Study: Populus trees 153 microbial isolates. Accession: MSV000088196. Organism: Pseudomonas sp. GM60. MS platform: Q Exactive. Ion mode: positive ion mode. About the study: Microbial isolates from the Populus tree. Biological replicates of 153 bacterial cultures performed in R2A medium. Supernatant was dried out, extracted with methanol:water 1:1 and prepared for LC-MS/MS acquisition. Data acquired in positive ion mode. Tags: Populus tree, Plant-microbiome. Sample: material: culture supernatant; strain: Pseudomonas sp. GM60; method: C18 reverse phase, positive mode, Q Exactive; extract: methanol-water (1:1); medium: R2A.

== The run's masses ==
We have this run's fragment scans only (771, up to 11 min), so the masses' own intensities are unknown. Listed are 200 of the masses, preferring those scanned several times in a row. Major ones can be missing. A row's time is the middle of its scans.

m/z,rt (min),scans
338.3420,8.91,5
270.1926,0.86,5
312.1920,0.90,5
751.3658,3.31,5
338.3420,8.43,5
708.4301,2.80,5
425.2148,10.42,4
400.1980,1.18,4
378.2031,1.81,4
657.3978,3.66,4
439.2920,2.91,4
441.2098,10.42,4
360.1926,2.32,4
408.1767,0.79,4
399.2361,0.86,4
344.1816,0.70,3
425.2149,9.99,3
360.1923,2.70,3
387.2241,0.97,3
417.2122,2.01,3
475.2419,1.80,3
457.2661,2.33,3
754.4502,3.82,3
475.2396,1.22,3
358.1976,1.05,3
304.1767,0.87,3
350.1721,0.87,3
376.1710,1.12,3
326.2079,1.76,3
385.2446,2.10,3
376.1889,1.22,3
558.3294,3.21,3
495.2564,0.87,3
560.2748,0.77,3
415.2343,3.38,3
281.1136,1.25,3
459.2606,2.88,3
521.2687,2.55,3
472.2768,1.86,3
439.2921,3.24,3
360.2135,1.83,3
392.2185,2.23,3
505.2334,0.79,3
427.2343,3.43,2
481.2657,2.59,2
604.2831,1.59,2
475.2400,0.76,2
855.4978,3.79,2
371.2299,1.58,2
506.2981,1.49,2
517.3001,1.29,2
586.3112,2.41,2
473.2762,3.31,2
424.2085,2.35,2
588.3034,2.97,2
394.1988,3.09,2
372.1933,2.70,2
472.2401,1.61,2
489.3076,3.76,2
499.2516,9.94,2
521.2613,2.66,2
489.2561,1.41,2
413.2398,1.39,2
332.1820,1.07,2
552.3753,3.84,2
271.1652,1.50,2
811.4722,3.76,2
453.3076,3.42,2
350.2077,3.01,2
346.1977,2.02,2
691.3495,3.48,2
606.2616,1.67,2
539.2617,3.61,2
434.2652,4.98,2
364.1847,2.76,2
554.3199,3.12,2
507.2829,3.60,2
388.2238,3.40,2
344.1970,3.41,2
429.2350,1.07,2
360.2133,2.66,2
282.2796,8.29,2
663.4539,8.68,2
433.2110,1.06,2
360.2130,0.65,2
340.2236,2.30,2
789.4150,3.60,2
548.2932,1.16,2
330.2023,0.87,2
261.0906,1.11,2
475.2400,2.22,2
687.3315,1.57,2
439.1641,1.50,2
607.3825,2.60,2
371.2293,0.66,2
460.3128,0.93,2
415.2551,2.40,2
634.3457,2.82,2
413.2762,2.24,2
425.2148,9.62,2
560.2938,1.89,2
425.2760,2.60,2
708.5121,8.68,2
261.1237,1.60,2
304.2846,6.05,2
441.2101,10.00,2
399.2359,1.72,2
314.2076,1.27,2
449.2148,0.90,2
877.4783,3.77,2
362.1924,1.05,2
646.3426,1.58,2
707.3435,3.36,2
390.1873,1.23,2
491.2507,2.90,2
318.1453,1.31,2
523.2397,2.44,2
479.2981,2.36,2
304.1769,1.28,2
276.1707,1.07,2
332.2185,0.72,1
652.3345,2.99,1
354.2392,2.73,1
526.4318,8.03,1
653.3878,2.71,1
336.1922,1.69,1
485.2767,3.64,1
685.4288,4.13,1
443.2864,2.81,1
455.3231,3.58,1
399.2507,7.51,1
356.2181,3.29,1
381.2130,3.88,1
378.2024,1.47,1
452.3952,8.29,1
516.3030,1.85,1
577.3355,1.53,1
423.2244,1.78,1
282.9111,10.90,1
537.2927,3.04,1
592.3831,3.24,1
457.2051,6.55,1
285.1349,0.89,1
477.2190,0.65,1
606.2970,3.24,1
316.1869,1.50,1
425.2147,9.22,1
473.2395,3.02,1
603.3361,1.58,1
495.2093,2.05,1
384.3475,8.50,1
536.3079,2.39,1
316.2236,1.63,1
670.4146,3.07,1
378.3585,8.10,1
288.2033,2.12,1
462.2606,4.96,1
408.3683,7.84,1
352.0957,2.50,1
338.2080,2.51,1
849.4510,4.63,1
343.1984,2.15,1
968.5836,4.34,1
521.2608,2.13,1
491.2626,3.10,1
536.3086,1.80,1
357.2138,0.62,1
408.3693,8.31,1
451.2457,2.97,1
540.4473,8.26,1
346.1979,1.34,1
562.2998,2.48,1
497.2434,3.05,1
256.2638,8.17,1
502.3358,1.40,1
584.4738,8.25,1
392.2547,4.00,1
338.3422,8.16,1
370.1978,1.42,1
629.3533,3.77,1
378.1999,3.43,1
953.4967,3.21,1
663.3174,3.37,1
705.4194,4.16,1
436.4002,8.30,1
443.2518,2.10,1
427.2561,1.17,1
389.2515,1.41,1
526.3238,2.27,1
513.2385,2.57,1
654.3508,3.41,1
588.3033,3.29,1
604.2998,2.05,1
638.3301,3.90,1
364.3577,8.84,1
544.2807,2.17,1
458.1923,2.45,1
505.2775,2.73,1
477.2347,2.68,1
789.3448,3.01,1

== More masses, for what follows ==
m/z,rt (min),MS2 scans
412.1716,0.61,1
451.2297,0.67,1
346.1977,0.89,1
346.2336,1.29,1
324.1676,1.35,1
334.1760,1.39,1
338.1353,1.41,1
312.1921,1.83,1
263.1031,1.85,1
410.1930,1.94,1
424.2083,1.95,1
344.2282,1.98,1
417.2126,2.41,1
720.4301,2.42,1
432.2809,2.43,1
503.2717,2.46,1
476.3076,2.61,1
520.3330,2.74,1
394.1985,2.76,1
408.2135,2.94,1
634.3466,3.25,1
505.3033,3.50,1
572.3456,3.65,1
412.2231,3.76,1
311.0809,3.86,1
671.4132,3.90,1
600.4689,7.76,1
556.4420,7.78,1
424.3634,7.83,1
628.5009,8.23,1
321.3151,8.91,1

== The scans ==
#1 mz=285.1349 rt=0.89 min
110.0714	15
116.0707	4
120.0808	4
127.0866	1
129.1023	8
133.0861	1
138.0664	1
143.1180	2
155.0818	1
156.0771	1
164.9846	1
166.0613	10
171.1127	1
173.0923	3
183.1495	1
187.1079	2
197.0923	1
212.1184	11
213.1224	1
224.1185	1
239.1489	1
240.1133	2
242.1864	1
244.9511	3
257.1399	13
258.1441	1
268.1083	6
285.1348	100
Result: Tentatively CYCLO(-HIS-PHE), O=C1NC(Cc2cnc[nH]2)C(=O)NC1Cc1ccccc1 or a related isomer (C15H16N4O2, [M+H]+). Likely class: Carboxylic acids and derivatives.
Fragment ions:
  m/z 285.1348 precursor
  m/z 268.1083 C15H14N3O2+
  m/z 257.1399 C14H17N4O+
  m/z 240.1133 C14H14N3O+
  m/z 224.1185 C14H14N3+
  m/z 212.1184 C13H14N3+
  m/z 166.0613 C7H8N3O2+
  m/z 156.0771 C6H10N3O2+
  m/z 155.0818 C7H11N2O2+
  m/z 138.0664 C6H8N3O+
  m/z 127.0866 C6H11N2O+
  m/z 116.0707 C5H10NO2+
  m/z 110.0714 C5H8N3+

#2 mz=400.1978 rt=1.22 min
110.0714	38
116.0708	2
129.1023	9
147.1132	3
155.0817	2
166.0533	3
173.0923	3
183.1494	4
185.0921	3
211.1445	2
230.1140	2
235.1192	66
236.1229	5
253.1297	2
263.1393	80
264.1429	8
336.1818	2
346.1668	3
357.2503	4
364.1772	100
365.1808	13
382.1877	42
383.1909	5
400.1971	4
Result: Tentatively NC(Cc1cnc[nH]1)C(=O)N1CCCC1C(=O)NC(Cc1ccccc1)C(=O)O or a related isomer (C20H25N5O4, [M+H]+). Likely class: Polypeptides.
Fragment ions:
  m/z 400.1971 precursor
  m/z 382.1877 C20H24N5O3+
  m/z 364.1772 C20H22N5O2+
  m/z 263.1393 C14H19N2O3+
  m/z 235.1192 C11H15N4O2+
  m/z 110.0714 C5H8N3+

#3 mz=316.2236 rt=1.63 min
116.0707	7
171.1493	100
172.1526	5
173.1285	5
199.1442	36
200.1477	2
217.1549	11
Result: Likely CC(C)C(N)C(=O)NC(C(=O)NC(C(=O)O)C(C)C)C(C)C or a close isomer (C15H29N3O4, [M+H]+).
Fragment ions:
  m/z 217.1549 C10H21N2O3+
  m/z 199.1442 C10H19N2O2+
  m/z 173.1285 C8H17N2O2+
  m/z 171.1493 C9H19N2O+
  m/z 116.0707 C5H10NO2+

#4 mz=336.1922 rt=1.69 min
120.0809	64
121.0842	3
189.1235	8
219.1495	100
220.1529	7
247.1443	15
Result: Tentatively Phe-Val-Ala, CC(NC(=O)C(NC(=O)C(N)Cc1ccccc1)C(C)C)C(=O)O or a related isomer (C17H25N3O4, [M+H]+).
Chance of each structure for C17H25N3O4 [M+H]+:
  Phe-Val-Ala, CC(NC(=O)C(NC(=O)C(N)Cc1ccccc1)C(C)C)C(=O)O: 35%
  not listed: 65%
Fragment ions:
  m/z 247.1443 C14H19N2O2+
  m/z 219.1495 C13H19N2O+
  m/z 189.1235 C8H17N2O3+

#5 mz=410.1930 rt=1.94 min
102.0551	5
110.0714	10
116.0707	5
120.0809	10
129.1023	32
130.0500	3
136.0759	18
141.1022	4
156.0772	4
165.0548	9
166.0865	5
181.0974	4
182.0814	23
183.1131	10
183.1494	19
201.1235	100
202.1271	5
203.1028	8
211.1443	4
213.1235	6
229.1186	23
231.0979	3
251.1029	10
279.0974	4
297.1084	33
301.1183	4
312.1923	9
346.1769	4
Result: Tentatively Ile-Asp-Tyr, CCC(C)C(N)C(=O)NC(CC(=O)O)C(=O)NC(Cc1ccc(O)cc1)C(=O)O or a related isomer (C19H27N3O7, [M+H]+). Likely class: Polypeptides.
Fragment ions:
  m/z 346.1769 C18H24N3O4+
  m/z 312.1923 C15H26N3O4+
  m/z 297.1084 C13H17N2O6+
  m/z 251.1029 C12H15N2O4+
  m/z 229.1186 C10H17N2O4+
  m/z 213.1235 C10H17N2O3+
  m/z 211.1443 C11H19N2O2+
  m/z 203.1028 C8H15N2O4+
  m/z 201.1235 C9H17N2O3+
  m/z 183.1494 C10H19N2O+
  m/z 183.1131 C9H15N2O2+
  m/z 182.0814 C9H12NO3+
  m/z 166.0865 C9H12NO2+
  m/z 165.0548 C9H9O3+
  m/z 156.0772 C6H10N3O2+
  m/z 136.0759 C8H10NO+
  m/z 116.0707 C5H10NO2+
  m/z 110.0714 C5H8N3+
  m/z 102.0551 C4H8NO2+

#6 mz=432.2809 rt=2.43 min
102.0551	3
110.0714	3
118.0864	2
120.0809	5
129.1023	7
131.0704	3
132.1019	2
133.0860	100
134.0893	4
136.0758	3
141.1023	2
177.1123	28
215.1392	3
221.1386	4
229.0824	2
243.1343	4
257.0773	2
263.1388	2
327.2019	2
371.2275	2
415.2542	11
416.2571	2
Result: Likely Nonaethylene glycol, OCCOCCOCCOCCOCCOCCOCCOCCOCCO (C18H38O10, [M+NH4]+).
Chance of each structure for C18H38O10 [M+NH4]+:
  Nonaethylene glycol, OCCOCCOCCOCCOCCOCCOCCOCCOCCO: 88%
  not listed: 12%
Fragment ions:
  m/z 415.2542 C18H39O10+
  m/z 221.1386 C10H21O5+ (piece *CCOCCOCCOCCOCCO)
  m/z 177.1123 C8H17O4+ (piece *CCOCCOCCOCCO)
  m/z 133.0860 C6H13O3+ (piece *CCOCCOCCO)

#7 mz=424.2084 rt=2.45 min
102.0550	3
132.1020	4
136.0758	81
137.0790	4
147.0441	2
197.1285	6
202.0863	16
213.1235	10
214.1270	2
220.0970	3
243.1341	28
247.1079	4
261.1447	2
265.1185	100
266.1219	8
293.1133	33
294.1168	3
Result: Tentatively Tyr-Leu-Glu, CC(C)CC(NC(=O)C(N)Cc1ccc(O)cc1)C(=O)NC(CCC(=O)O)C(=O)O or a related isomer (C20H29N3O7, [M+H]+).
Fragment ions:
  m/z 293.1133 C14H17N2O5+
  m/z 265.1185 C13H17N2O4+
  m/z 247.1079 C13H15N2O3+
  m/z 243.1341 C11H19N2O4+
  m/z 213.1235 C10H17N2O3+
  m/z 202.0863 C12H12NO2+
  m/z 197.1285 C10H17N2O2+
  m/z 136.0758 C8H10NO+
  m/z 132.1020 C6H14NO2+

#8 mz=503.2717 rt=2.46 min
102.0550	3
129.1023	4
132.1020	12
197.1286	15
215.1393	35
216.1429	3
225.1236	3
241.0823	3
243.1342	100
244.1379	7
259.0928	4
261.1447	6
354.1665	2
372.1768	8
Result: Tentatively CC(C)CC(N)C(=O)NC(CCC(=O)O)C(=O)NC(CCC(=O)O)C(=O)NC(CC(C)C)C(=O)O or a related isomer (C22H38N4O9, [M+H]+). Likely class: Polypeptides.
Chance of each structure for C22H38N4O9 [M+H]+:
  CC(C)CC(N)C(=O)NC(CCC(=O)O)C(=O)NC(CCC(=O)O)C(=O)NC(CC(C)C)C(=O)O: 16%
  not listed: 84%
Fragment ions:
  m/z 372.1768 C16H26N3O7+
  m/z 261.1447 C11H21N2O5+
  m/z 243.1342 C11H19N2O4+
  m/z 215.1393 C10H19N2O3+
  m/z 197.1286 C10H17N2O2+
  m/z 132.1020 C6H14NO2+

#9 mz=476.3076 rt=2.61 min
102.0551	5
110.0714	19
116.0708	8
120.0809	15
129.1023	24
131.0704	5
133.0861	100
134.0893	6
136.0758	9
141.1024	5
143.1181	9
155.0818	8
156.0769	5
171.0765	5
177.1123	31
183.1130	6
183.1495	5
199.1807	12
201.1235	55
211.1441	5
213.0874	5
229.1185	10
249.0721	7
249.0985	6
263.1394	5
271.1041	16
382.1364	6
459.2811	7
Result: Likely decaethylene glycol, OCCOCCOCCOCCOCCOCCOCCOCCOCCOCCO or a close isomer (C20H42O11, [M+NH4]+).
Chance of each structure for C20H42O11 [M+NH4]+:
  decaethylene glycol, OCCOCCOCCOCCOCCOCCOCCOCCOCCOCCO: 36%
  not listed: 64%
Fragment ions:
  m/z 459.2811 C20H43O11+
  m/z 177.1123 C8H17O4+
  m/z 133.0861 C6H13O3+
  m/z 131.0704 C6H11O3+

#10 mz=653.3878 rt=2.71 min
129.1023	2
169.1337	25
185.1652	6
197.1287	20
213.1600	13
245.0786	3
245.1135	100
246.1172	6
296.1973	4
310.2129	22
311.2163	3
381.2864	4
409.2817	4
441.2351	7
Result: Tentatively CC(C)CC(NC(=O)C(N)C(C)C)C(=O)N1CCCC1C(=O)NC(C(=O)N1CCCC1C(=O)NC(CCC(=O)O)C(=O)O)C(C)C or a related isomer (C31H52N6O9, [M+H]+).
Fragment ions:
  m/z 441.2351 C20H33N4O7+
  m/z 310.2129 C16H28N3O3+
  m/z 245.1135 C10H17N2O5+
  m/z 213.1600 C11H21N2O2+
  m/z 197.1287 C10H17N2O2+
  m/z 185.1652 C10H21N2O+
  m/z 169.1337 C9H17N2O+

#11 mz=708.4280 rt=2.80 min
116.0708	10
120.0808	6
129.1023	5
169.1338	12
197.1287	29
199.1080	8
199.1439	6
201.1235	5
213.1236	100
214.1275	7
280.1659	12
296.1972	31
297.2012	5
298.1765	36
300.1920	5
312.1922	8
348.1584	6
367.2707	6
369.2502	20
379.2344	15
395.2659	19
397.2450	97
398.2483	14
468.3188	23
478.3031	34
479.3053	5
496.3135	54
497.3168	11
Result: Likely CC(C)C(NC(=O)C(NC(=O)C1CCCN1C(=O)C(N)C(C)O)C(C)C)C(=O)NC(C(=O)N1CCCC1C(=O)N1CCCC1C(=O)O)C(C)C or a close isomer (C34H57N7O9, [M+H]+).
Fragment ions:
  m/z 496.3135 C24H42N5O6+
  m/z 369.2502 C18H33N4O4+
  m/z 300.1920 C14H26N3O4+
  m/z 298.1765 C14H24N3O4+
  m/z 296.1972 C15H26N3O3+
  m/z 280.1659 C14H22N3O3+
  m/z 213.1236 C10H17N2O3+
  m/z 201.1235 C9H17N2O3+
  m/z 199.1439 C10H19N2O2+
  m/z 199.1080 C9H15N2O3+
  m/z 197.1287 C10H17N2O2+
  m/z 169.1338 C9H17N2O+
  m/z 116.0708 C5H10NO2+

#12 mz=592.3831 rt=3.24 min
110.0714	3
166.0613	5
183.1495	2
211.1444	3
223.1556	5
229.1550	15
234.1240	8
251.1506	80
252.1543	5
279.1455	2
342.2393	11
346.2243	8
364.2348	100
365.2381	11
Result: Tentatively CCC(C)C(NC(=O)C1CCCN1C(=O)C(Cc1cnc[nH]1)NC(=O)C(CC(C)C)NC(=O)C(N)CC(C)C)C(=O)O or a related isomer (C29H49N7O6, [M+H]+). Likely class: Polypeptides.
Fragment ions:
  m/z 364.2348 C18H30N5O3+
  m/z 346.2243 C18H28N5O2+
  m/z 251.1506 C12H19N4O2+
  m/z 234.1240 C12H16N3O2+
  m/z 229.1550 C11H21N2O3+
  m/z 223.1556 C11H19N4O+
  m/z 166.0613 C7H8N3O2+

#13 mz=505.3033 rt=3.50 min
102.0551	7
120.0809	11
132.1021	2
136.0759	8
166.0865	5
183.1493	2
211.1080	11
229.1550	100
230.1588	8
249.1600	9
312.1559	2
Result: Tentatively CCC(C)C(NC(=O)C1CCCN1C(=O)C(NC(=O)C(N)Cc1ccc(O)cc1)C(C)CC)C(=O)O or a related isomer (C26H40N4O6, [M+H]+).
Fragment ions:
  m/z 249.1600 C14H21N2O2+
  m/z 229.1550 C11H21N2O3+
  m/z 211.1080 C10H15N2O3+
  m/z 166.0865 C9H12NO2+
  m/z 136.0759 C8H10NO+
  m/z 102.0551 C4H8NO2+

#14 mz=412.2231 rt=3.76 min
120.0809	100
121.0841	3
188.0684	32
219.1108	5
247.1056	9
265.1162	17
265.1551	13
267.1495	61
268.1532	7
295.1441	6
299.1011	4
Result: Likely Phe-Phe-Val, CC(C)C(NC(=O)C(Cc1ccccc1)NC(=O)C(N)Cc1ccccc1)C(=O)O or a close isomer (C23H29N3O4, [M+H]+). Likely class: Carboxylic acids and derivatives.
Fragment ions:
  m/z 295.1441 C18H19N2O2+
  m/z 267.1495 C17H19N2O+
  m/z 265.1551 C14H21N2O3+

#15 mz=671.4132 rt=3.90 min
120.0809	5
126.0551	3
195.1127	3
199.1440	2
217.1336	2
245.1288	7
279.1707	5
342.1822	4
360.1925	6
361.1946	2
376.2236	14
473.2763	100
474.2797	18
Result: Tentatively CC(C)CC(NC(=O)C(Cc1ccccc1)NC(=O)C1CCCN1C(=O)C1CCCN1C(=O)C(NC(=O)C(N)C(C)C)C(C)C)C(=O)O or a related isomer (C35H54N6O7, [M+H]+). Likely class: Polypeptides.
Fragment ions:
  m/z 473.2763 C25H37N4O5+
  m/z 376.2236 C20H30N3O4+
  m/z 360.1925 C19H26N3O4+
  m/z 342.1822 C19H24N3O3+
  m/z 279.1707 C15H23N2O3+
  m/z 245.1288 C14H17N2O2+

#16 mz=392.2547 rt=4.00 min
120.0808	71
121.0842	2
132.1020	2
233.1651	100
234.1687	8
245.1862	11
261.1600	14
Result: Tentatively Phe-Leu-Leu, CC(C)CC(NC(=O)C(CC(C)C)NC(=O)C(N)Cc1ccccc1)C(=O)O or a related isomer (C21H33N3O4, [M+H]+). Likely class: Polypeptides.
Chance of each structure for C21H33N3O4 [M+H]+:
  Phe-Leu-Leu, CC(C)CC(NC(=O)C(CC(C)C)NC(=O)C(N)Cc1ccccc1)C(=O)O: 34%
  Phe-Leu-Ile, CCC(C)C(NC(=O)C(CC(C)C)NC(=O)C(N)Cc1ccccc1)C(=O)O: 14%
  Phe-Ile-Leu, CCC(C)C(NC(=O)C(N)Cc1ccccc1)C(=O)NC(CC(C)C)C(=O)O: 8%
  Phe-Ile-Ile, CCC(C)C(NC(=O)C(NC(=O)C(N)Cc1ccccc1)C(C)CC)C(=O)O: 5%
  not listed: 39%
Fragment ions:
  m/z 261.1600 C15H21N2O2+
  m/z 245.1862 C12H25N2O3+
  m/z 233.1651 C14H21N2O+

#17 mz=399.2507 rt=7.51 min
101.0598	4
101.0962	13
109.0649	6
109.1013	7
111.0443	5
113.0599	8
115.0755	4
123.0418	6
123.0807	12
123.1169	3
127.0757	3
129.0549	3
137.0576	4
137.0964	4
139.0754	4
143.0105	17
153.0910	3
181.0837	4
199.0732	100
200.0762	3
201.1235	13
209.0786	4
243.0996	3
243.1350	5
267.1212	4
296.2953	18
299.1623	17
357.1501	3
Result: Likely Tri(butoxyethyl)phosphate, CCCCOCCOP(=O)(OCCOCCCC)OCCOCCCC (C18H39O7P, [M+H]+). Likely class: Organic phosphoric acids and derivatives.
Chance of each structure for C18H39O7P [M+H]+:
  Tri(butoxyethyl)phosphate, CCCCOCCOP(=O)(OCCOCCCC)OCCOCCCC: 89%
  not listed: 11%
Fragment ions:
  m/z 299.1623 C12H28O6P+ (piece *OP(=O)(OCCOCCCC)OCCOCCCC)
  m/z 243.1350 C9H24O5P+
  m/z 199.0732 C6H16O5P+
  m/z 143.0105 C2H8O5P+
  m/z 139.0754 C8H11O2+
  m/z 137.0964 C9H13O+
  m/z 123.0807 C8H11O+
  m/z 115.0755 C6H11O2+
  m/z 113.0599 C6H9O2+
  m/z 111.0443 C6H7O2+
  m/z 109.1013 C8H13+
  m/z 109.0649 C7H9O+
  m/z 101.0962 C6H13O+ (piece *CCOCCCC)

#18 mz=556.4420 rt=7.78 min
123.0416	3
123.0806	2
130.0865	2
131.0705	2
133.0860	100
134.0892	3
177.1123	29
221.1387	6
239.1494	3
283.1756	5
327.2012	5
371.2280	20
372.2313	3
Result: Tentatively Octaethylene glycol monododecyl ether, CCCCCCCCCCCCOCCOCCOCCOCCOCCOCCOCCOCCO or a related isomer (C28H58O9, [M+NH4]+). Likely class: Organooxygen compounds.
Fragment ions:
  m/z 371.2280 C16H35O9+
  m/z 327.2012 C14H31O8+
  m/z 283.1756 C12H27O7+
  m/z 221.1387 C10H21O5+
  m/z 177.1123 C8H17O4+
  m/z 133.0860 C6H13O3+

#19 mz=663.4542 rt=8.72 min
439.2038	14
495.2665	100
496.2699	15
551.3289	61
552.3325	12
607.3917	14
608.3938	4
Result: Putatively Tris(2,4-di-tert-butylphenyl)phosphate (C42H63O4P, [M+H]+): CC(C)(C)c1ccc(OP(=O)(Oc2ccc(C(C)(C)C)cc2C(C)(C)C)Oc2ccc(C(C)(C)C)cc2C(C)(C)C)c(C(C)(C)C)c1 A positional isomer or stereoisomer could give the same spectrum. Class: Organic acids and derivatives / Organic phosphoric acids and derivatives.
Fragment ions:
  m/z 607.3917 C38H56O4P+
  m/z 551.3289 C34H48O4P+
  m/z 495.2665 C30H40O4P+
  m/z 439.2038 C26H32O4P+

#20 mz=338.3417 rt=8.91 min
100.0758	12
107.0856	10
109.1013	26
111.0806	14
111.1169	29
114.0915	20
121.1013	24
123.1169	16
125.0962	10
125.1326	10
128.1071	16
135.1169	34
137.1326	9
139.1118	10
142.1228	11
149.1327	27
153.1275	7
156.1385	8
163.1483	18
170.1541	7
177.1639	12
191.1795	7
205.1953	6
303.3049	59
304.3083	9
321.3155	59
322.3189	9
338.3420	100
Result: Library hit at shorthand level: FA 22:1 amide | C22H43NO | [M+H]+. Compound class: fatty acid amide.
Fragment ions:
  m/z 338.3420 precursor
  m/z 321.3155 C22H41O+
  m/z 303.3049 C22H39+
  m/z 177.1639 C13H21+
  m/z 170.1541 C10H20NO+
  m/z 163.1483 C12H19+
  m/z 156.1385 C9H18NO+
  m/z 153.1275 C10H17O+
  m/z 149.1327 C11H17+
  m/z 142.1228 C8H16NO+
  m/z 139.1118 C9H15O+
  m/z 137.1326 C10H17+
  m/z 135.1169 C10H15+
  m/z 128.1071 C7H14NO+
  m/z 125.1326 C9H17+
  m/z 123.1169 C9H15+
  m/z 121.1013 C9H13+
  m/z 114.0915 C6H12NO+
  m/z 111.1169 C8H15+
  m/z 109.1013 C8H13+

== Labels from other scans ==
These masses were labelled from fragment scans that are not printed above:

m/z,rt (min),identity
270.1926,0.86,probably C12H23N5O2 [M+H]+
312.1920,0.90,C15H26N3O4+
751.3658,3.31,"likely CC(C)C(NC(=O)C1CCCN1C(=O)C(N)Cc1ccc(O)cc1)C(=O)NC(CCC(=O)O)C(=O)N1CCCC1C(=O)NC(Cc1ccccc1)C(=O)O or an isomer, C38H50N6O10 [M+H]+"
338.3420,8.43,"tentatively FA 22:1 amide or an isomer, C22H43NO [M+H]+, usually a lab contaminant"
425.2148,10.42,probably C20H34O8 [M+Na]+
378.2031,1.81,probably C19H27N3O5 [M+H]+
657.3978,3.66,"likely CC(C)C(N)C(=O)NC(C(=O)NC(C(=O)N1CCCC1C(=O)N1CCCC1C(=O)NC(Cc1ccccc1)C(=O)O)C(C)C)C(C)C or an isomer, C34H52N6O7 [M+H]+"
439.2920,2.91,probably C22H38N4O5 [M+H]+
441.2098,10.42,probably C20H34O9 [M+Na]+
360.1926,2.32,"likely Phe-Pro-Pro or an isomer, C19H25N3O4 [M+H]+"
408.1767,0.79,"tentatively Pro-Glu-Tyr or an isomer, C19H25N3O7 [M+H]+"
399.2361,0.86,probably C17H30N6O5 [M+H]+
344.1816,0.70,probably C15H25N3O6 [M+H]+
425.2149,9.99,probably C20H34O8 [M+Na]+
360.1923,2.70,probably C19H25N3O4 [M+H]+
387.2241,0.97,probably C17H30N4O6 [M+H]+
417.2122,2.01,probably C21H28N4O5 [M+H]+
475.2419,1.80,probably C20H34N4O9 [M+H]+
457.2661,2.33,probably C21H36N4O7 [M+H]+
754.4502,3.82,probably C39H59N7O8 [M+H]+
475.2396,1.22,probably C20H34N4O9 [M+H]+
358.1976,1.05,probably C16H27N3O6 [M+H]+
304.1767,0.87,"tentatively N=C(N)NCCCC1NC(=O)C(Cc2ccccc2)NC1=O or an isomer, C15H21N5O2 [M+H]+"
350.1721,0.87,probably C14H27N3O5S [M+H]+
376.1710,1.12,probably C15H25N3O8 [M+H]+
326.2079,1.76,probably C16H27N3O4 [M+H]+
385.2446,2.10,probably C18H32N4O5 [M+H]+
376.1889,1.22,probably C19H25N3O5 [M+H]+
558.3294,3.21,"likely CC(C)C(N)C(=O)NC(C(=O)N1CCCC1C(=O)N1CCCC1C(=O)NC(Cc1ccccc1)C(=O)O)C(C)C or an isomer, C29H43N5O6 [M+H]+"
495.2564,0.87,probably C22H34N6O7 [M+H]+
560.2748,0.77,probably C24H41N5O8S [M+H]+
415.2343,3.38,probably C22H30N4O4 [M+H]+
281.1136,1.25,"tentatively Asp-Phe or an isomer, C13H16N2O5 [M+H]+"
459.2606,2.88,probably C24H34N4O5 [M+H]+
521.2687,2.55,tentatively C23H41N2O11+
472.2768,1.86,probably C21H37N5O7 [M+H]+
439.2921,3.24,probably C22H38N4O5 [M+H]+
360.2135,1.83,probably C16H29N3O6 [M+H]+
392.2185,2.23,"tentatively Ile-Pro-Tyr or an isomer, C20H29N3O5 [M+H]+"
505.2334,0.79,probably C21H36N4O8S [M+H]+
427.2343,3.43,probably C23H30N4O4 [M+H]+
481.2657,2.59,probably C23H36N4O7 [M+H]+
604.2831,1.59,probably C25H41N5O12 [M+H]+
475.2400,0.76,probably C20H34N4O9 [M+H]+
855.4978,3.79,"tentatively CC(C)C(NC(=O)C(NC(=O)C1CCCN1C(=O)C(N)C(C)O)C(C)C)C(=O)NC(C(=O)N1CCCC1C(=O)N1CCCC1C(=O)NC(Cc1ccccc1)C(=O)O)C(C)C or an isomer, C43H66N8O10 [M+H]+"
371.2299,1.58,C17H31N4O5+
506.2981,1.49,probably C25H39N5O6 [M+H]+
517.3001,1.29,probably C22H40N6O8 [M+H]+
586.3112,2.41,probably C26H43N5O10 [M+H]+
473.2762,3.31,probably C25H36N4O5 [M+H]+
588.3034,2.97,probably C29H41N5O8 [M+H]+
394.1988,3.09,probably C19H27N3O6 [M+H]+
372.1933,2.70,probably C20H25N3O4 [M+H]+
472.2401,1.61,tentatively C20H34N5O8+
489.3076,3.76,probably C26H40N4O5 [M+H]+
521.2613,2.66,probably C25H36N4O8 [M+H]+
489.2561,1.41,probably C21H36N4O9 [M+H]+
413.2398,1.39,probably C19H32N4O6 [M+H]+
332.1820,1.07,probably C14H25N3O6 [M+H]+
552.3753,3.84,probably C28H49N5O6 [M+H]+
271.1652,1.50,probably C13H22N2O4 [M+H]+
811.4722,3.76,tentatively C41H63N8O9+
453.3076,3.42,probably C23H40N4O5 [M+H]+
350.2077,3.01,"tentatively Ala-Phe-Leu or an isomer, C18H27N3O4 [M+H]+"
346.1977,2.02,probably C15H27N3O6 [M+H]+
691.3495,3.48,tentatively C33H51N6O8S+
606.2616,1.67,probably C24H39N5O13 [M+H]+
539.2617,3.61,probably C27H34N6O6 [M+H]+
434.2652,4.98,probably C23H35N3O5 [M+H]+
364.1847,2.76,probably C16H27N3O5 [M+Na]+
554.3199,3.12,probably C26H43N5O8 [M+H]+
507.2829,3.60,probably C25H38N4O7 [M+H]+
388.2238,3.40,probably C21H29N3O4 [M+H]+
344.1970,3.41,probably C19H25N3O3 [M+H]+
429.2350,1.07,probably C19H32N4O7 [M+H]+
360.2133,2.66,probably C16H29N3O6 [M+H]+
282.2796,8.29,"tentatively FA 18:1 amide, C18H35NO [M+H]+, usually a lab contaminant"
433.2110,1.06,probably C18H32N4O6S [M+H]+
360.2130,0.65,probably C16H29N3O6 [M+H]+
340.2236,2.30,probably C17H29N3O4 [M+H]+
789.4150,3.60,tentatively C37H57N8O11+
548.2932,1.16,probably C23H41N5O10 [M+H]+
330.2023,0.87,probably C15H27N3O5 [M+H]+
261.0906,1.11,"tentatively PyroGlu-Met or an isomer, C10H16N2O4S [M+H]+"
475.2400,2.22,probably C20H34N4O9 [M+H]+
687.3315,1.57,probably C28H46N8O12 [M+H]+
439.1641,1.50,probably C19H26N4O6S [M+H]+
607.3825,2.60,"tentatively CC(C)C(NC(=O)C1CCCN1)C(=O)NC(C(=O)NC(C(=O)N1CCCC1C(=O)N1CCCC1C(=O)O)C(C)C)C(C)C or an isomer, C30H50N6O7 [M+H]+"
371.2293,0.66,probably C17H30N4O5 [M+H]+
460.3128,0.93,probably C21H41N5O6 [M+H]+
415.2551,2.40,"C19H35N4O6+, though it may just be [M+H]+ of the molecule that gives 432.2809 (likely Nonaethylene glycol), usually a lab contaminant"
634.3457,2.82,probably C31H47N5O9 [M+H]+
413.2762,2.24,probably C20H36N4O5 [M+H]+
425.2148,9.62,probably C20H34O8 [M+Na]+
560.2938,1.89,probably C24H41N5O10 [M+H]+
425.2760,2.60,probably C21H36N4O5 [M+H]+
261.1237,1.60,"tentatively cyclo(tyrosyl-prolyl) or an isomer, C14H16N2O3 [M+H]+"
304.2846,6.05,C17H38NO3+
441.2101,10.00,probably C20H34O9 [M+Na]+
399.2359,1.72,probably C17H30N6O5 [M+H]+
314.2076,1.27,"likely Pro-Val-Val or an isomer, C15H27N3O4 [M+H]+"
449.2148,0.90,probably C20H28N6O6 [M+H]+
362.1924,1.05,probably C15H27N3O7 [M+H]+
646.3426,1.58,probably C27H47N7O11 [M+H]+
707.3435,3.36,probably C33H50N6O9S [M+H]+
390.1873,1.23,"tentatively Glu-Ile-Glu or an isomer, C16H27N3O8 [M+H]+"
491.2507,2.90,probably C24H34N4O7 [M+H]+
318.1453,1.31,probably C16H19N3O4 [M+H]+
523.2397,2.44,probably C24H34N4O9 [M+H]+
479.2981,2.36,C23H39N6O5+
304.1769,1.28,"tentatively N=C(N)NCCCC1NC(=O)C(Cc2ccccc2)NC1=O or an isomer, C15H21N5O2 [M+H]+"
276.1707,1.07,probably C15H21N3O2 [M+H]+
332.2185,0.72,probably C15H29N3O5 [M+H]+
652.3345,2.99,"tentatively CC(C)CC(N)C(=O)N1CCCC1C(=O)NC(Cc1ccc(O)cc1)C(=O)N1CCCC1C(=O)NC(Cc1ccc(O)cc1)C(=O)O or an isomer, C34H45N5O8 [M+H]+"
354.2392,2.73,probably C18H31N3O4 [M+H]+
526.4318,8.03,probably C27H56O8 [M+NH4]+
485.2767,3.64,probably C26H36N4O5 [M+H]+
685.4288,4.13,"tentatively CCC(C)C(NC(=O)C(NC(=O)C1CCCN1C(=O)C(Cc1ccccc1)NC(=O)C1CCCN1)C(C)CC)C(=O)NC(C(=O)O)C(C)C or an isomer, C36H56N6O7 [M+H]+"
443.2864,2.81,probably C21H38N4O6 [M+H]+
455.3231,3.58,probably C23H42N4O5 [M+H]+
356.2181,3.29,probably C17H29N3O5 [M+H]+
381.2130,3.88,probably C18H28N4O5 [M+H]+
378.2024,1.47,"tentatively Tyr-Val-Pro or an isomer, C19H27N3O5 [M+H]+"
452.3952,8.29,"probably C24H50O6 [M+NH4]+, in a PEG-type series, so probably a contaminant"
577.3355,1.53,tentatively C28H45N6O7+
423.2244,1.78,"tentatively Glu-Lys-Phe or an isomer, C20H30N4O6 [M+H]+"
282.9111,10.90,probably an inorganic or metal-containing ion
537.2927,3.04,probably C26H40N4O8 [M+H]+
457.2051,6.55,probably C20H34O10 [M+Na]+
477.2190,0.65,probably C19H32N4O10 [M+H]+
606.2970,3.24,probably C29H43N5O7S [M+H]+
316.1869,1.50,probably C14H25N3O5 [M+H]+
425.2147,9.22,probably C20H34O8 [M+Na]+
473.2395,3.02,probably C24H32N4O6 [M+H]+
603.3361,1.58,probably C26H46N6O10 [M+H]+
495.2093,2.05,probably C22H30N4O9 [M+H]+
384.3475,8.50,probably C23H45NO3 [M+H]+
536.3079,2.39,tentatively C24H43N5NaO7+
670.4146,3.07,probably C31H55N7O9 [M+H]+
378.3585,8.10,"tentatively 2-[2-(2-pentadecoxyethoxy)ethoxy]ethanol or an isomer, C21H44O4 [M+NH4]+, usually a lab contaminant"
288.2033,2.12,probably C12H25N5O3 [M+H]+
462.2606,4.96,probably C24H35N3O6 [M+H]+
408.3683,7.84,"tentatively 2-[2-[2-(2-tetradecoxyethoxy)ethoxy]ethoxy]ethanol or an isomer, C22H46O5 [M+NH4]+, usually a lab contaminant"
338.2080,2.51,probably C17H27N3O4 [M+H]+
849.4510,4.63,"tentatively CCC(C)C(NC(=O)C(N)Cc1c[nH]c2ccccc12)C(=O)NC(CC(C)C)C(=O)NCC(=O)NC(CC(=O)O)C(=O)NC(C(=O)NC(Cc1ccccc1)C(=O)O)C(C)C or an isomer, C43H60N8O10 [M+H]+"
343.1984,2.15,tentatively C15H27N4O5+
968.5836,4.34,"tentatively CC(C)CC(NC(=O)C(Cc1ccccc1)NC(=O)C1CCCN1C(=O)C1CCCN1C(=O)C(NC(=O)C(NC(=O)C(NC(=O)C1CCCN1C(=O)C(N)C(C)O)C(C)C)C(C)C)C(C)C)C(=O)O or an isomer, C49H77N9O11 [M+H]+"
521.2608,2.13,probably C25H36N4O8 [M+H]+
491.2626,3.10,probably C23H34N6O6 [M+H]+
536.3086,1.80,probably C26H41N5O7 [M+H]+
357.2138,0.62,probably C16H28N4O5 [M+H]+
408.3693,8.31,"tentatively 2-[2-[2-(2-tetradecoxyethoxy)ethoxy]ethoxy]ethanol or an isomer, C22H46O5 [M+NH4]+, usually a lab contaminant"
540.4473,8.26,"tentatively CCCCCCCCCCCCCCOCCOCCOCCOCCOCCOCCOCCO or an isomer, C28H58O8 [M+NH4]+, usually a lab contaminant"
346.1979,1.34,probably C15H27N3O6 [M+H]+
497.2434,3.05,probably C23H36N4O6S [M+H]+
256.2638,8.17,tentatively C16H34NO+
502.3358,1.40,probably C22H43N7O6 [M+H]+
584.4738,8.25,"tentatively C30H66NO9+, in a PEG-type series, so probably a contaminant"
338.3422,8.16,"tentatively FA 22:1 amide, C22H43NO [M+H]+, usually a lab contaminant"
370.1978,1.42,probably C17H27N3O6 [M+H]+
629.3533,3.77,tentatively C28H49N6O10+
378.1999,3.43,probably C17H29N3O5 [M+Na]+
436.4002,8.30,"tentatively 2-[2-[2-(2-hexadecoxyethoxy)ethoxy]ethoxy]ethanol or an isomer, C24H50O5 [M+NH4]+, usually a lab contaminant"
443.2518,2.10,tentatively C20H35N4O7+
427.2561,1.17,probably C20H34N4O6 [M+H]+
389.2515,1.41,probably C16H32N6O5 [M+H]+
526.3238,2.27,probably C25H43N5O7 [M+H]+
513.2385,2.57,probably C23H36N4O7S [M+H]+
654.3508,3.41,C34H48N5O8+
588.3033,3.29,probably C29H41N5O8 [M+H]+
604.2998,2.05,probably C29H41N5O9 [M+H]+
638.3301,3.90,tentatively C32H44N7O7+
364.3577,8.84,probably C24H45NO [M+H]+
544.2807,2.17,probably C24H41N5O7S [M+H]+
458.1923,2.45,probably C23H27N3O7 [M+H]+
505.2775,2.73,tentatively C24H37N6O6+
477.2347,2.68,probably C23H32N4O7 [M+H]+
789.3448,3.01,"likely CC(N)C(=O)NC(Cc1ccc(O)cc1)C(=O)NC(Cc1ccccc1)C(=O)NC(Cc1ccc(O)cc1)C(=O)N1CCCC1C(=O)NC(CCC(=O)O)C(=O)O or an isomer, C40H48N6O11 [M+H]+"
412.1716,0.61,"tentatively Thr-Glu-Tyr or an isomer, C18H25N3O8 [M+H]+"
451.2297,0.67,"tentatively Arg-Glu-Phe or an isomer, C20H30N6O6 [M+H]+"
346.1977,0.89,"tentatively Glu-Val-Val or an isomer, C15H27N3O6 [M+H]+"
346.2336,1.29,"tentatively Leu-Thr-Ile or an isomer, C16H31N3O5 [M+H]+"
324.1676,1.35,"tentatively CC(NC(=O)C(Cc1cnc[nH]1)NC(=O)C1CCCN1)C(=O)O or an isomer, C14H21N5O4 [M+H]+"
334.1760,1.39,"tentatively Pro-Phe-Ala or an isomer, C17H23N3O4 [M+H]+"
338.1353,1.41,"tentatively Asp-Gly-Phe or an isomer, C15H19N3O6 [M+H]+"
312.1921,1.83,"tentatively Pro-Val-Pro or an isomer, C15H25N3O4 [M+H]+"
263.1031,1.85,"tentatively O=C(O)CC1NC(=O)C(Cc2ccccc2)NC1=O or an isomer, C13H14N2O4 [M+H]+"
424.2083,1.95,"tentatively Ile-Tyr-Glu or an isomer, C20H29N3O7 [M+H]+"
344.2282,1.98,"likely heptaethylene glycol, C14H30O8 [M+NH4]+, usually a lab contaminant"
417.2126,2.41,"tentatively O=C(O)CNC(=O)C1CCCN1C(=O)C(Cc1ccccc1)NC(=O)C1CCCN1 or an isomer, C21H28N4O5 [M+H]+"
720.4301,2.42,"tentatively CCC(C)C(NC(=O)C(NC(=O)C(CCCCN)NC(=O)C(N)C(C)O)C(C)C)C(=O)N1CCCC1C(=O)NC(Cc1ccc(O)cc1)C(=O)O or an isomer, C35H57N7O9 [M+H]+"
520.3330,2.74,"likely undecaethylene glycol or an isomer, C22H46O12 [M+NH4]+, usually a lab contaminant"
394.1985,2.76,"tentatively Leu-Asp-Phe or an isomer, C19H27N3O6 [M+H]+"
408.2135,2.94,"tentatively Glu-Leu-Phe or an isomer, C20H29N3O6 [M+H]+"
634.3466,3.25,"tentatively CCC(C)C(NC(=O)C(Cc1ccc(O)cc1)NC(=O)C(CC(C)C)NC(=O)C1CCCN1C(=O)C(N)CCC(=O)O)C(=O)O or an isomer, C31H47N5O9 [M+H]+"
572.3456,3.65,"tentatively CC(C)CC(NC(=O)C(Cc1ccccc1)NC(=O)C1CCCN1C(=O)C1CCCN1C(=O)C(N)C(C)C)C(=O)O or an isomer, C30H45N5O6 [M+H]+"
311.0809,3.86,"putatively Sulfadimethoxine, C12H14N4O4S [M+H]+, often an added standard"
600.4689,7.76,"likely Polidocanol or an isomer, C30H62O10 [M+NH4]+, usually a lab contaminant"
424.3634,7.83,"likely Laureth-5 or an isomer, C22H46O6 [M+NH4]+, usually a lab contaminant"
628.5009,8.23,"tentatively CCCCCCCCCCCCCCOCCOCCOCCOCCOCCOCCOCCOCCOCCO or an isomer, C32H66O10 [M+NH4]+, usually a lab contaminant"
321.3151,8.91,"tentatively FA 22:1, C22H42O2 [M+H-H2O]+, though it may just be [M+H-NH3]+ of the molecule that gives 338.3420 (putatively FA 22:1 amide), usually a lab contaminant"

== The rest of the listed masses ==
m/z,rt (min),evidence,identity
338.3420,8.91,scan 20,"putatively FA 22:1 amide, C22H43NO [M+H]+, usually a lab contaminant"
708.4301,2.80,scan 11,"likely CC(C)C(NC(=O)C(NC(=O)C1CCCN1C(=O)C(N)C(C)O)C(C)C)C(=O)NC(C(=O)N1CCCC1C(=O)N1CCCC1C(=O)O)C(C)C or an isomer, C34H57N7O9 [M+H]+"
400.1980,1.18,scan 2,"tentatively NC(Cc1cnc[nH]1)C(=O)N1CCCC1C(=O)NC(Cc1ccccc1)C(=O)O or an isomer, C20H25N5O4 [M+H]+"
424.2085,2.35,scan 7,"tentatively Tyr-Leu-Glu or an isomer, C20H29N3O7 [M+H]+"
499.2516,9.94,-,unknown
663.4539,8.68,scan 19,"putatively Tris(2,4-di-tert-butylphenyl)phosphate, C42H63O4P [M+H]+, usually a lab contaminant"
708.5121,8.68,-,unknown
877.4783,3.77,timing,probably [M+Na]+ of the molecule that gives 855.4978 (C43H66N8O10)
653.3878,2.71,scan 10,"tentatively CC(C)CC(NC(=O)C(N)C(C)C)C(=O)N1CCCC1C(=O)NC(C(=O)N1CCCC1C(=O)NC(CCC(=O)O)C(=O)O)C(C)C or an isomer, C31H52N6O9 [M+H]+"
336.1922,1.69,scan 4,"tentatively Phe-Val-Ala or an isomer, C17H25N3O4 [M+H]+"
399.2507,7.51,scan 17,"likely Tri(butoxyethyl)phosphate, C18H39O7P [M+H]+, usually a lab contaminant"
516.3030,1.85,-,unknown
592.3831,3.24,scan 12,"tentatively CCC(C)C(NC(=O)C1CCCN1C(=O)C(Cc1cnc[nH]1)NC(=O)C(CC(C)C)NC(=O)C(N)CC(C)C)C(=O)O or an isomer, C29H49N7O6 [M+H]+"
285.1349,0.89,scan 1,"tentatively CYCLO(-HIS-PHE) or an isomer, C15H16N4O2 [M+H]+"
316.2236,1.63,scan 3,"likely CC(C)C(N)C(=O)NC(C(=O)NC(C(=O)O)C(C)C)C(C)C or an isomer, C15H29N3O4 [M+H]+"
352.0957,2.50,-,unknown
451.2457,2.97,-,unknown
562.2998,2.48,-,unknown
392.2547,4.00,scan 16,"tentatively Phe-Leu-Leu or an isomer, C21H33N3O4 [M+H]+"
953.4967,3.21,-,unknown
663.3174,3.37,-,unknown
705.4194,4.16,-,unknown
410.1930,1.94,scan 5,"tentatively Ile-Asp-Tyr or an isomer, C19H27N3O7 [M+H]+"
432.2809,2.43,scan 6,"likely Nonaethylene glycol, C18H38O10 [M+NH4]+, usually a lab contaminant"
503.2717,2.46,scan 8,"tentatively CC(C)CC(N)C(=O)NC(CCC(=O)O)C(=O)NC(CCC(=O)O)C(=O)NC(CC(C)C)C(=O)O or an isomer, C22H38N4O9 [M+H]+"
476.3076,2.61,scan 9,"likely decaethylene glycol or an isomer, C20H42O11 [M+NH4]+, usually a lab contaminant"
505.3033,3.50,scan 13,"tentatively CCC(C)C(NC(=O)C1CCCN1C(=O)C(NC(=O)C(N)Cc1ccc(O)cc1)C(C)CC)C(=O)O or an isomer, C26H40N4O6 [M+H]+"
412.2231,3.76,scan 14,"likely Phe-Phe-Val or an isomer, C23H29N3O4 [M+H]+"
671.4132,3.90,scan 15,"tentatively CC(C)CC(NC(=O)C(Cc1ccccc1)NC(=O)C1CCCN1C(=O)C1CCCN1C(=O)C(NC(=O)C(N)C(C)C)C(C)C)C(=O)O or an isomer, C35H54N6O7 [M+H]+"
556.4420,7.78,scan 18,"tentatively Octaethylene glycol monododecyl ether or an isomer, C28H58O9 [M+NH4]+, usually a lab contaminant"

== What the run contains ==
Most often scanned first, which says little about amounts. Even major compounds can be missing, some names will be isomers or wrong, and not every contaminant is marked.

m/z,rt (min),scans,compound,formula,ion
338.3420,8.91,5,"putatively FA 22:1 amide, usually a lab contaminant",C22H43NO,[M+H]+
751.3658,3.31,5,likely CC(C)C(NC(=O)C1CCCN1C(=O)C(N)Cc1ccc(O)cc1)C(=O)NC(CCC(=O)O)C(=O)N1CCCC1C(=O)NC(Cc1ccccc1)C(=O)O or an isomer,C38H50N6O10,[M+H]+
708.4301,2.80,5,likely CC(C)C(NC(=O)C(NC(=O)C1CCCN1C(=O)C(N)C(C)O)C(C)C)C(=O)NC(C(=O)N1CCCC1C(=O)N1CCCC1C(=O)O)C(C)C or an isomer,C34H57N7O9,[M+H]+
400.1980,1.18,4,tentatively NC(Cc1cnc[nH]1)C(=O)N1CCCC1C(=O)NC(Cc1ccccc1)C(=O)O or an isomer,C20H25N5O4,[M+H]+
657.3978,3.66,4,likely CC(C)C(N)C(=O)NC(C(=O)NC(C(=O)N1CCCC1C(=O)N1CCCC1C(=O)NC(Cc1ccccc1)C(=O)O)C(C)C)C(C)C or an isomer,C34H52N6O7,[M+H]+
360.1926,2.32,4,likely Phe-Pro-Pro or an isomer,C19H25N3O4,[M+H]+
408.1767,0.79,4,tentatively Pro-Glu-Tyr or an isomer,C19H25N3O7,[M+H]+
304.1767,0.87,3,tentatively N=C(N)NCCCC1NC(=O)C(Cc2ccccc2)NC1=O or an isomer,C15H21N5O2,[M+H]+
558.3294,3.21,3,likely CC(C)C(N)C(=O)NC(C(=O)N1CCCC1C(=O)N1CCCC1C(=O)NC(Cc1ccccc1)C(=O)O)C(C)C or an isomer,C29H43N5O6,[M+H]+
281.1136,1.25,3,tentatively Asp-Phe or an isomer,C13H16N2O5,[M+H]+
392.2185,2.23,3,tentatively Ile-Pro-Tyr or an isomer,C20H29N3O5,[M+H]+
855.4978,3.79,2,tentatively CC(C)C(NC(=O)C(NC(=O)C1CCCN1C(=O)C(N)C(C)O)C(C)C)C(=O)NC(C(=O)N1CCCC1C(=O)N1CCCC1C(=O)NC(Cc1ccccc1)C(=O)O)C(C)C or an isomer,C43H66N8O10,[M+H]+
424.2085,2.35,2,tentatively Tyr-Leu-Glu or an isomer,C20H29N3O7,[M+H]+
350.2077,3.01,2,tentatively Ala-Phe-Leu or an isomer,C18H27N3O4,[M+H]+
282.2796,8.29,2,"tentatively FA 18:1 amide, usually a lab contaminant",C18H35NO,[M+H]+
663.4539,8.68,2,"putatively Tris(2,4-di-tert-butylphenyl)phosphate, usually a lab contaminant",C42H63O4P,[M+H]+
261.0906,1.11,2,tentatively PyroGlu-Met or an isomer,C10H16N2O4S,[M+H]+
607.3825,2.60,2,tentatively CC(C)C(NC(=O)C1CCCN1)C(=O)NC(C(=O)NC(C(=O)N1CCCC1C(=O)N1CCCC1C(=O)O)C(C)C)C(C)C or an isomer,C30H50N6O7,[M+H]+
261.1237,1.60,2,tentatively cyclo(tyrosyl-prolyl) or an isomer,C14H16N2O3,[M+H]+
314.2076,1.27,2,likely Pro-Val-Val or an isomer,C15H27N3O4,[M+H]+
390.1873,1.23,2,tentatively Glu-Ile-Glu or an isomer,C16H27N3O8,[M+H]+
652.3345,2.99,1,tentatively CC(C)CC(N)C(=O)N1CCCC1C(=O)NC(Cc1ccc(O)cc1)C(=O)N1CCCC1C(=O)NC(Cc1ccc(O)cc1)C(=O)O or an isomer,C34H45N5O8,[M+H]+
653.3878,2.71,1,tentatively CC(C)CC(NC(=O)C(N)C(C)C)C(=O)N1CCCC1C(=O)NC(C(=O)N1CCCC1C(=O)NC(CCC(=O)O)C(=O)O)C(C)C or an isomer,C31H52N6O9,[M+H]+
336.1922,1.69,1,tentatively Phe-Val-Ala or an isomer,C17H25N3O4,[M+H]+
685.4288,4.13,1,tentatively CCC(C)C(NC(=O)C(NC(=O)C1CCCN1C(=O)C(Cc1ccccc1)NC(=O)C1CCCN1)C(C)CC)C(=O)NC(C(=O)O)C(C)C or an isomer,C36H56N6O7,[M+H]+
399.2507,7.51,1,"likely Tri(butoxyethyl)phosphate, usually a lab contaminant",C18H39O7P,[M+H]+
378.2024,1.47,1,tentatively Tyr-Val-Pro or an isomer,C19H27N3O5,[M+H]+
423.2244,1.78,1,tentatively Glu-Lys-Phe or an isomer,C20H30N4O6,[M+H]+
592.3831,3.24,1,tentatively CCC(C)C(NC(=O)C1CCCN1C(=O)C(Cc1cnc[nH]1)NC(=O)C(CC(C)C)NC(=O)C(N)CC(C)C)C(=O)O or an isomer,C29H49N7O6,[M+H]+
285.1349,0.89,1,tentatively CYCLO(-HIS-PHE) or an isomer,C15H16N4O2,[M+H]+
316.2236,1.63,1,likely CC(C)C(N)C(=O)NC(C(=O)NC(C(=O)O)C(C)C)C(C)C or an isomer,C15H29N3O4,[M+H]+
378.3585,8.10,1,"tentatively 2-[2-(2-pentadecoxyethoxy)ethoxy]ethanol or an isomer, usually a lab contaminant",C21H44O4,[M+NH4]+
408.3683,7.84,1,"tentatively 2-[2-[2-(2-tetradecoxyethoxy)ethoxy]ethoxy]ethanol or an isomer, usually a lab contaminant",C22H46O5,[M+NH4]+
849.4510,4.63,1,tentatively CCC(C)C(NC(=O)C(N)Cc1c[nH]c2ccccc12)C(=O)NC(CC(C)C)C(=O)NCC(=O)NC(CC(=O)O)C(=O)NC(C(=O)NC(Cc1ccccc1)C(=O)O)C(C)C or an isomer,C43H60N8O10,[M+H]+
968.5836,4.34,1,tentatively CC(C)CC(NC(=O)C(Cc1ccccc1)NC(=O)C1CCCN1C(=O)C1CCCN1C(=O)C(NC(=O)C(NC(=O)C(NC(=O)C1CCCN1C(=O)C(N)C(C)O)C(C)C)C(C)C)C(C)C)C(=O)O or an isomer,C49H77N9O11,[M+H]+
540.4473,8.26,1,"tentatively CCCCCCCCCCCCCCOCCOCCOCCOCCOCCOCCOCCO or an isomer, usually a lab contaminant",C28H58O8,[M+NH4]+
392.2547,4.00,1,tentatively Phe-Leu-Leu or an isomer,C21H33N3O4,[M+H]+
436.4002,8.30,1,"tentatively 2-[2-[2-(2-hexadecoxyethoxy)ethoxy]ethoxy]ethanol or an isomer, usually a lab contaminant",C24H50O5,[M+NH4]+
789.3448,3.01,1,likely CC(N)C(=O)NC(Cc1ccc(O)cc1)C(=O)NC(Cc1ccccc1)C(=O)NC(Cc1ccc(O)cc1)C(=O)N1CCCC1C(=O)NC(CCC(=O)O)C(=O)O or an isomer,C40H48N6O11,[M+H]+
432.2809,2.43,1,"likely Nonaethylene glycol, usually a lab contaminant",C18H38O10,[M+NH4]+
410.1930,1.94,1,tentatively Ile-Asp-Tyr or an isomer,C19H27N3O7,[M+H]+
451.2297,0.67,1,tentatively Arg-Glu-Phe or an isomer,C20H30N6O6,[M+H]+
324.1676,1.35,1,tentatively CC(NC(=O)C(Cc1cnc[nH]1)NC(=O)C1CCCN1)C(=O)O or an isomer,C14H21N5O4,[M+H]+
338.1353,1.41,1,tentatively Asp-Gly-Phe or an isomer,C15H19N3O6,[M+H]+
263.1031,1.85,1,tentatively O=C(O)CC1NC(=O)C(Cc2ccccc2)NC1=O or an isomer,C13H14N2O4,[M+H]+
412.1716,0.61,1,tentatively Thr-Glu-Tyr or an isomer,C18H25N3O8,[M+H]+
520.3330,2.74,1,"likely undecaethylene glycol or an isomer, usually a lab contaminant",C22H46O12,[M+NH4]+
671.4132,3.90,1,tentatively CC(C)CC(NC(=O)C(Cc1ccccc1)NC(=O)C1CCCN1C(=O)C1CCCN1C(=O)C(NC(=O)C(N)C(C)C)C(C)C)C(=O)O or an isomer,C35H54N6O7,[M+H]+
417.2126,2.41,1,tentatively O=C(O)CNC(=O)C1CCCN1C(=O)C(Cc1ccccc1)NC(=O)C1CCCN1 or an isomer,C21H28N4O5,[M+H]+
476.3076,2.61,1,"likely decaethylene glycol or an isomer, usually a lab contaminant",C20H42O11,[M+NH4]+
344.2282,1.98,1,"likely heptaethylene glycol, usually a lab contaminant",C14H30O8,[M+NH4]+
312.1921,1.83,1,tentatively Pro-Val-Pro or an isomer,C15H25N3O4,[M+H]+
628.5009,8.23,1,"tentatively CCCCCCCCCCCCCCOCCOCCOCCOCCOCCOCCOCCOCCOCCO or an isomer, usually a lab contaminant",C32H66O10,[M+NH4]+
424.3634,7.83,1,"likely Laureth-5 or an isomer, usually a lab contaminant",C22H46O6,[M+NH4]+
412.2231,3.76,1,likely Phe-Phe-Val or an isomer,C23H29N3O4,[M+H]+
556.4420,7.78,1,"tentatively Octaethylene glycol monododecyl ether or an isomer, usually a lab contaminant",C28H58O9,[M+NH4]+
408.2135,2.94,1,tentatively Glu-Leu-Phe or an isomer,C20H29N3O6,[M+H]+
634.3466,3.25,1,tentatively CCC(C)C(NC(=O)C(Cc1ccc(O)cc1)NC(=O)C(CC(C)C)NC(=O)C1CCCN1C(=O)C(N)CCC(=O)O)C(=O)O or an isomer,C31H47N5O9,[M+H]+
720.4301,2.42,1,tentatively CCC(C)C(NC(=O)C(NC(=O)C(CCCCN)NC(=O)C(N)C(C)O)C(C)C)C(=O)N1CCCC1C(=O)NC(Cc1ccc(O)cc1)C(=O)O or an isomer,C35H57N7O9,[M+H]+
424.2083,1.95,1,tentatively Ile-Tyr-Glu or an isomer,C20H29N3O7,[M+H]+
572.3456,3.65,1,tentatively CC(C)CC(NC(=O)C(Cc1ccccc1)NC(=O)C1CCCN1C(=O)C1CCCN1C(=O)C(N)C(C)C)C(=O)O or an isomer,C30H45N5O6,[M+H]+
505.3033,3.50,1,tentatively CCC(C)C(NC(=O)C1CCCN1C(=O)C(NC(=O)C(N)Cc1ccc(O)cc1)C(C)CC)C(=O)O or an isomer,C26H40N4O6,[M+H]+
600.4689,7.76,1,"likely Polidocanol or an isomer, usually a lab contaminant",C30H62O10,[M+NH4]+
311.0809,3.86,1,"putatively Sulfadimethoxine, often an added standard",C12H14N4O4S,[M+H]+
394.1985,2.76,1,tentatively Leu-Asp-Phe or an isomer,C19H27N3O6,[M+H]+
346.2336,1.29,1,tentatively Leu-Thr-Ile or an isomer,C16H31N3O5,[M+H]+
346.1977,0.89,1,tentatively Glu-Val-Val or an isomer,C15H27N3O6,[M+H]+
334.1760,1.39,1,tentatively Pro-Phe-Ala or an isomer,C17H23N3O4,[M+H]+
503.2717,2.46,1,tentatively CC(C)CC(N)C(=O)NC(CCC(=O)O)C(=O)NC(CCC(=O)O)C(=O)NC(CC(C)C)C(=O)O or an isomer,C22H38N4O9,[M+H]+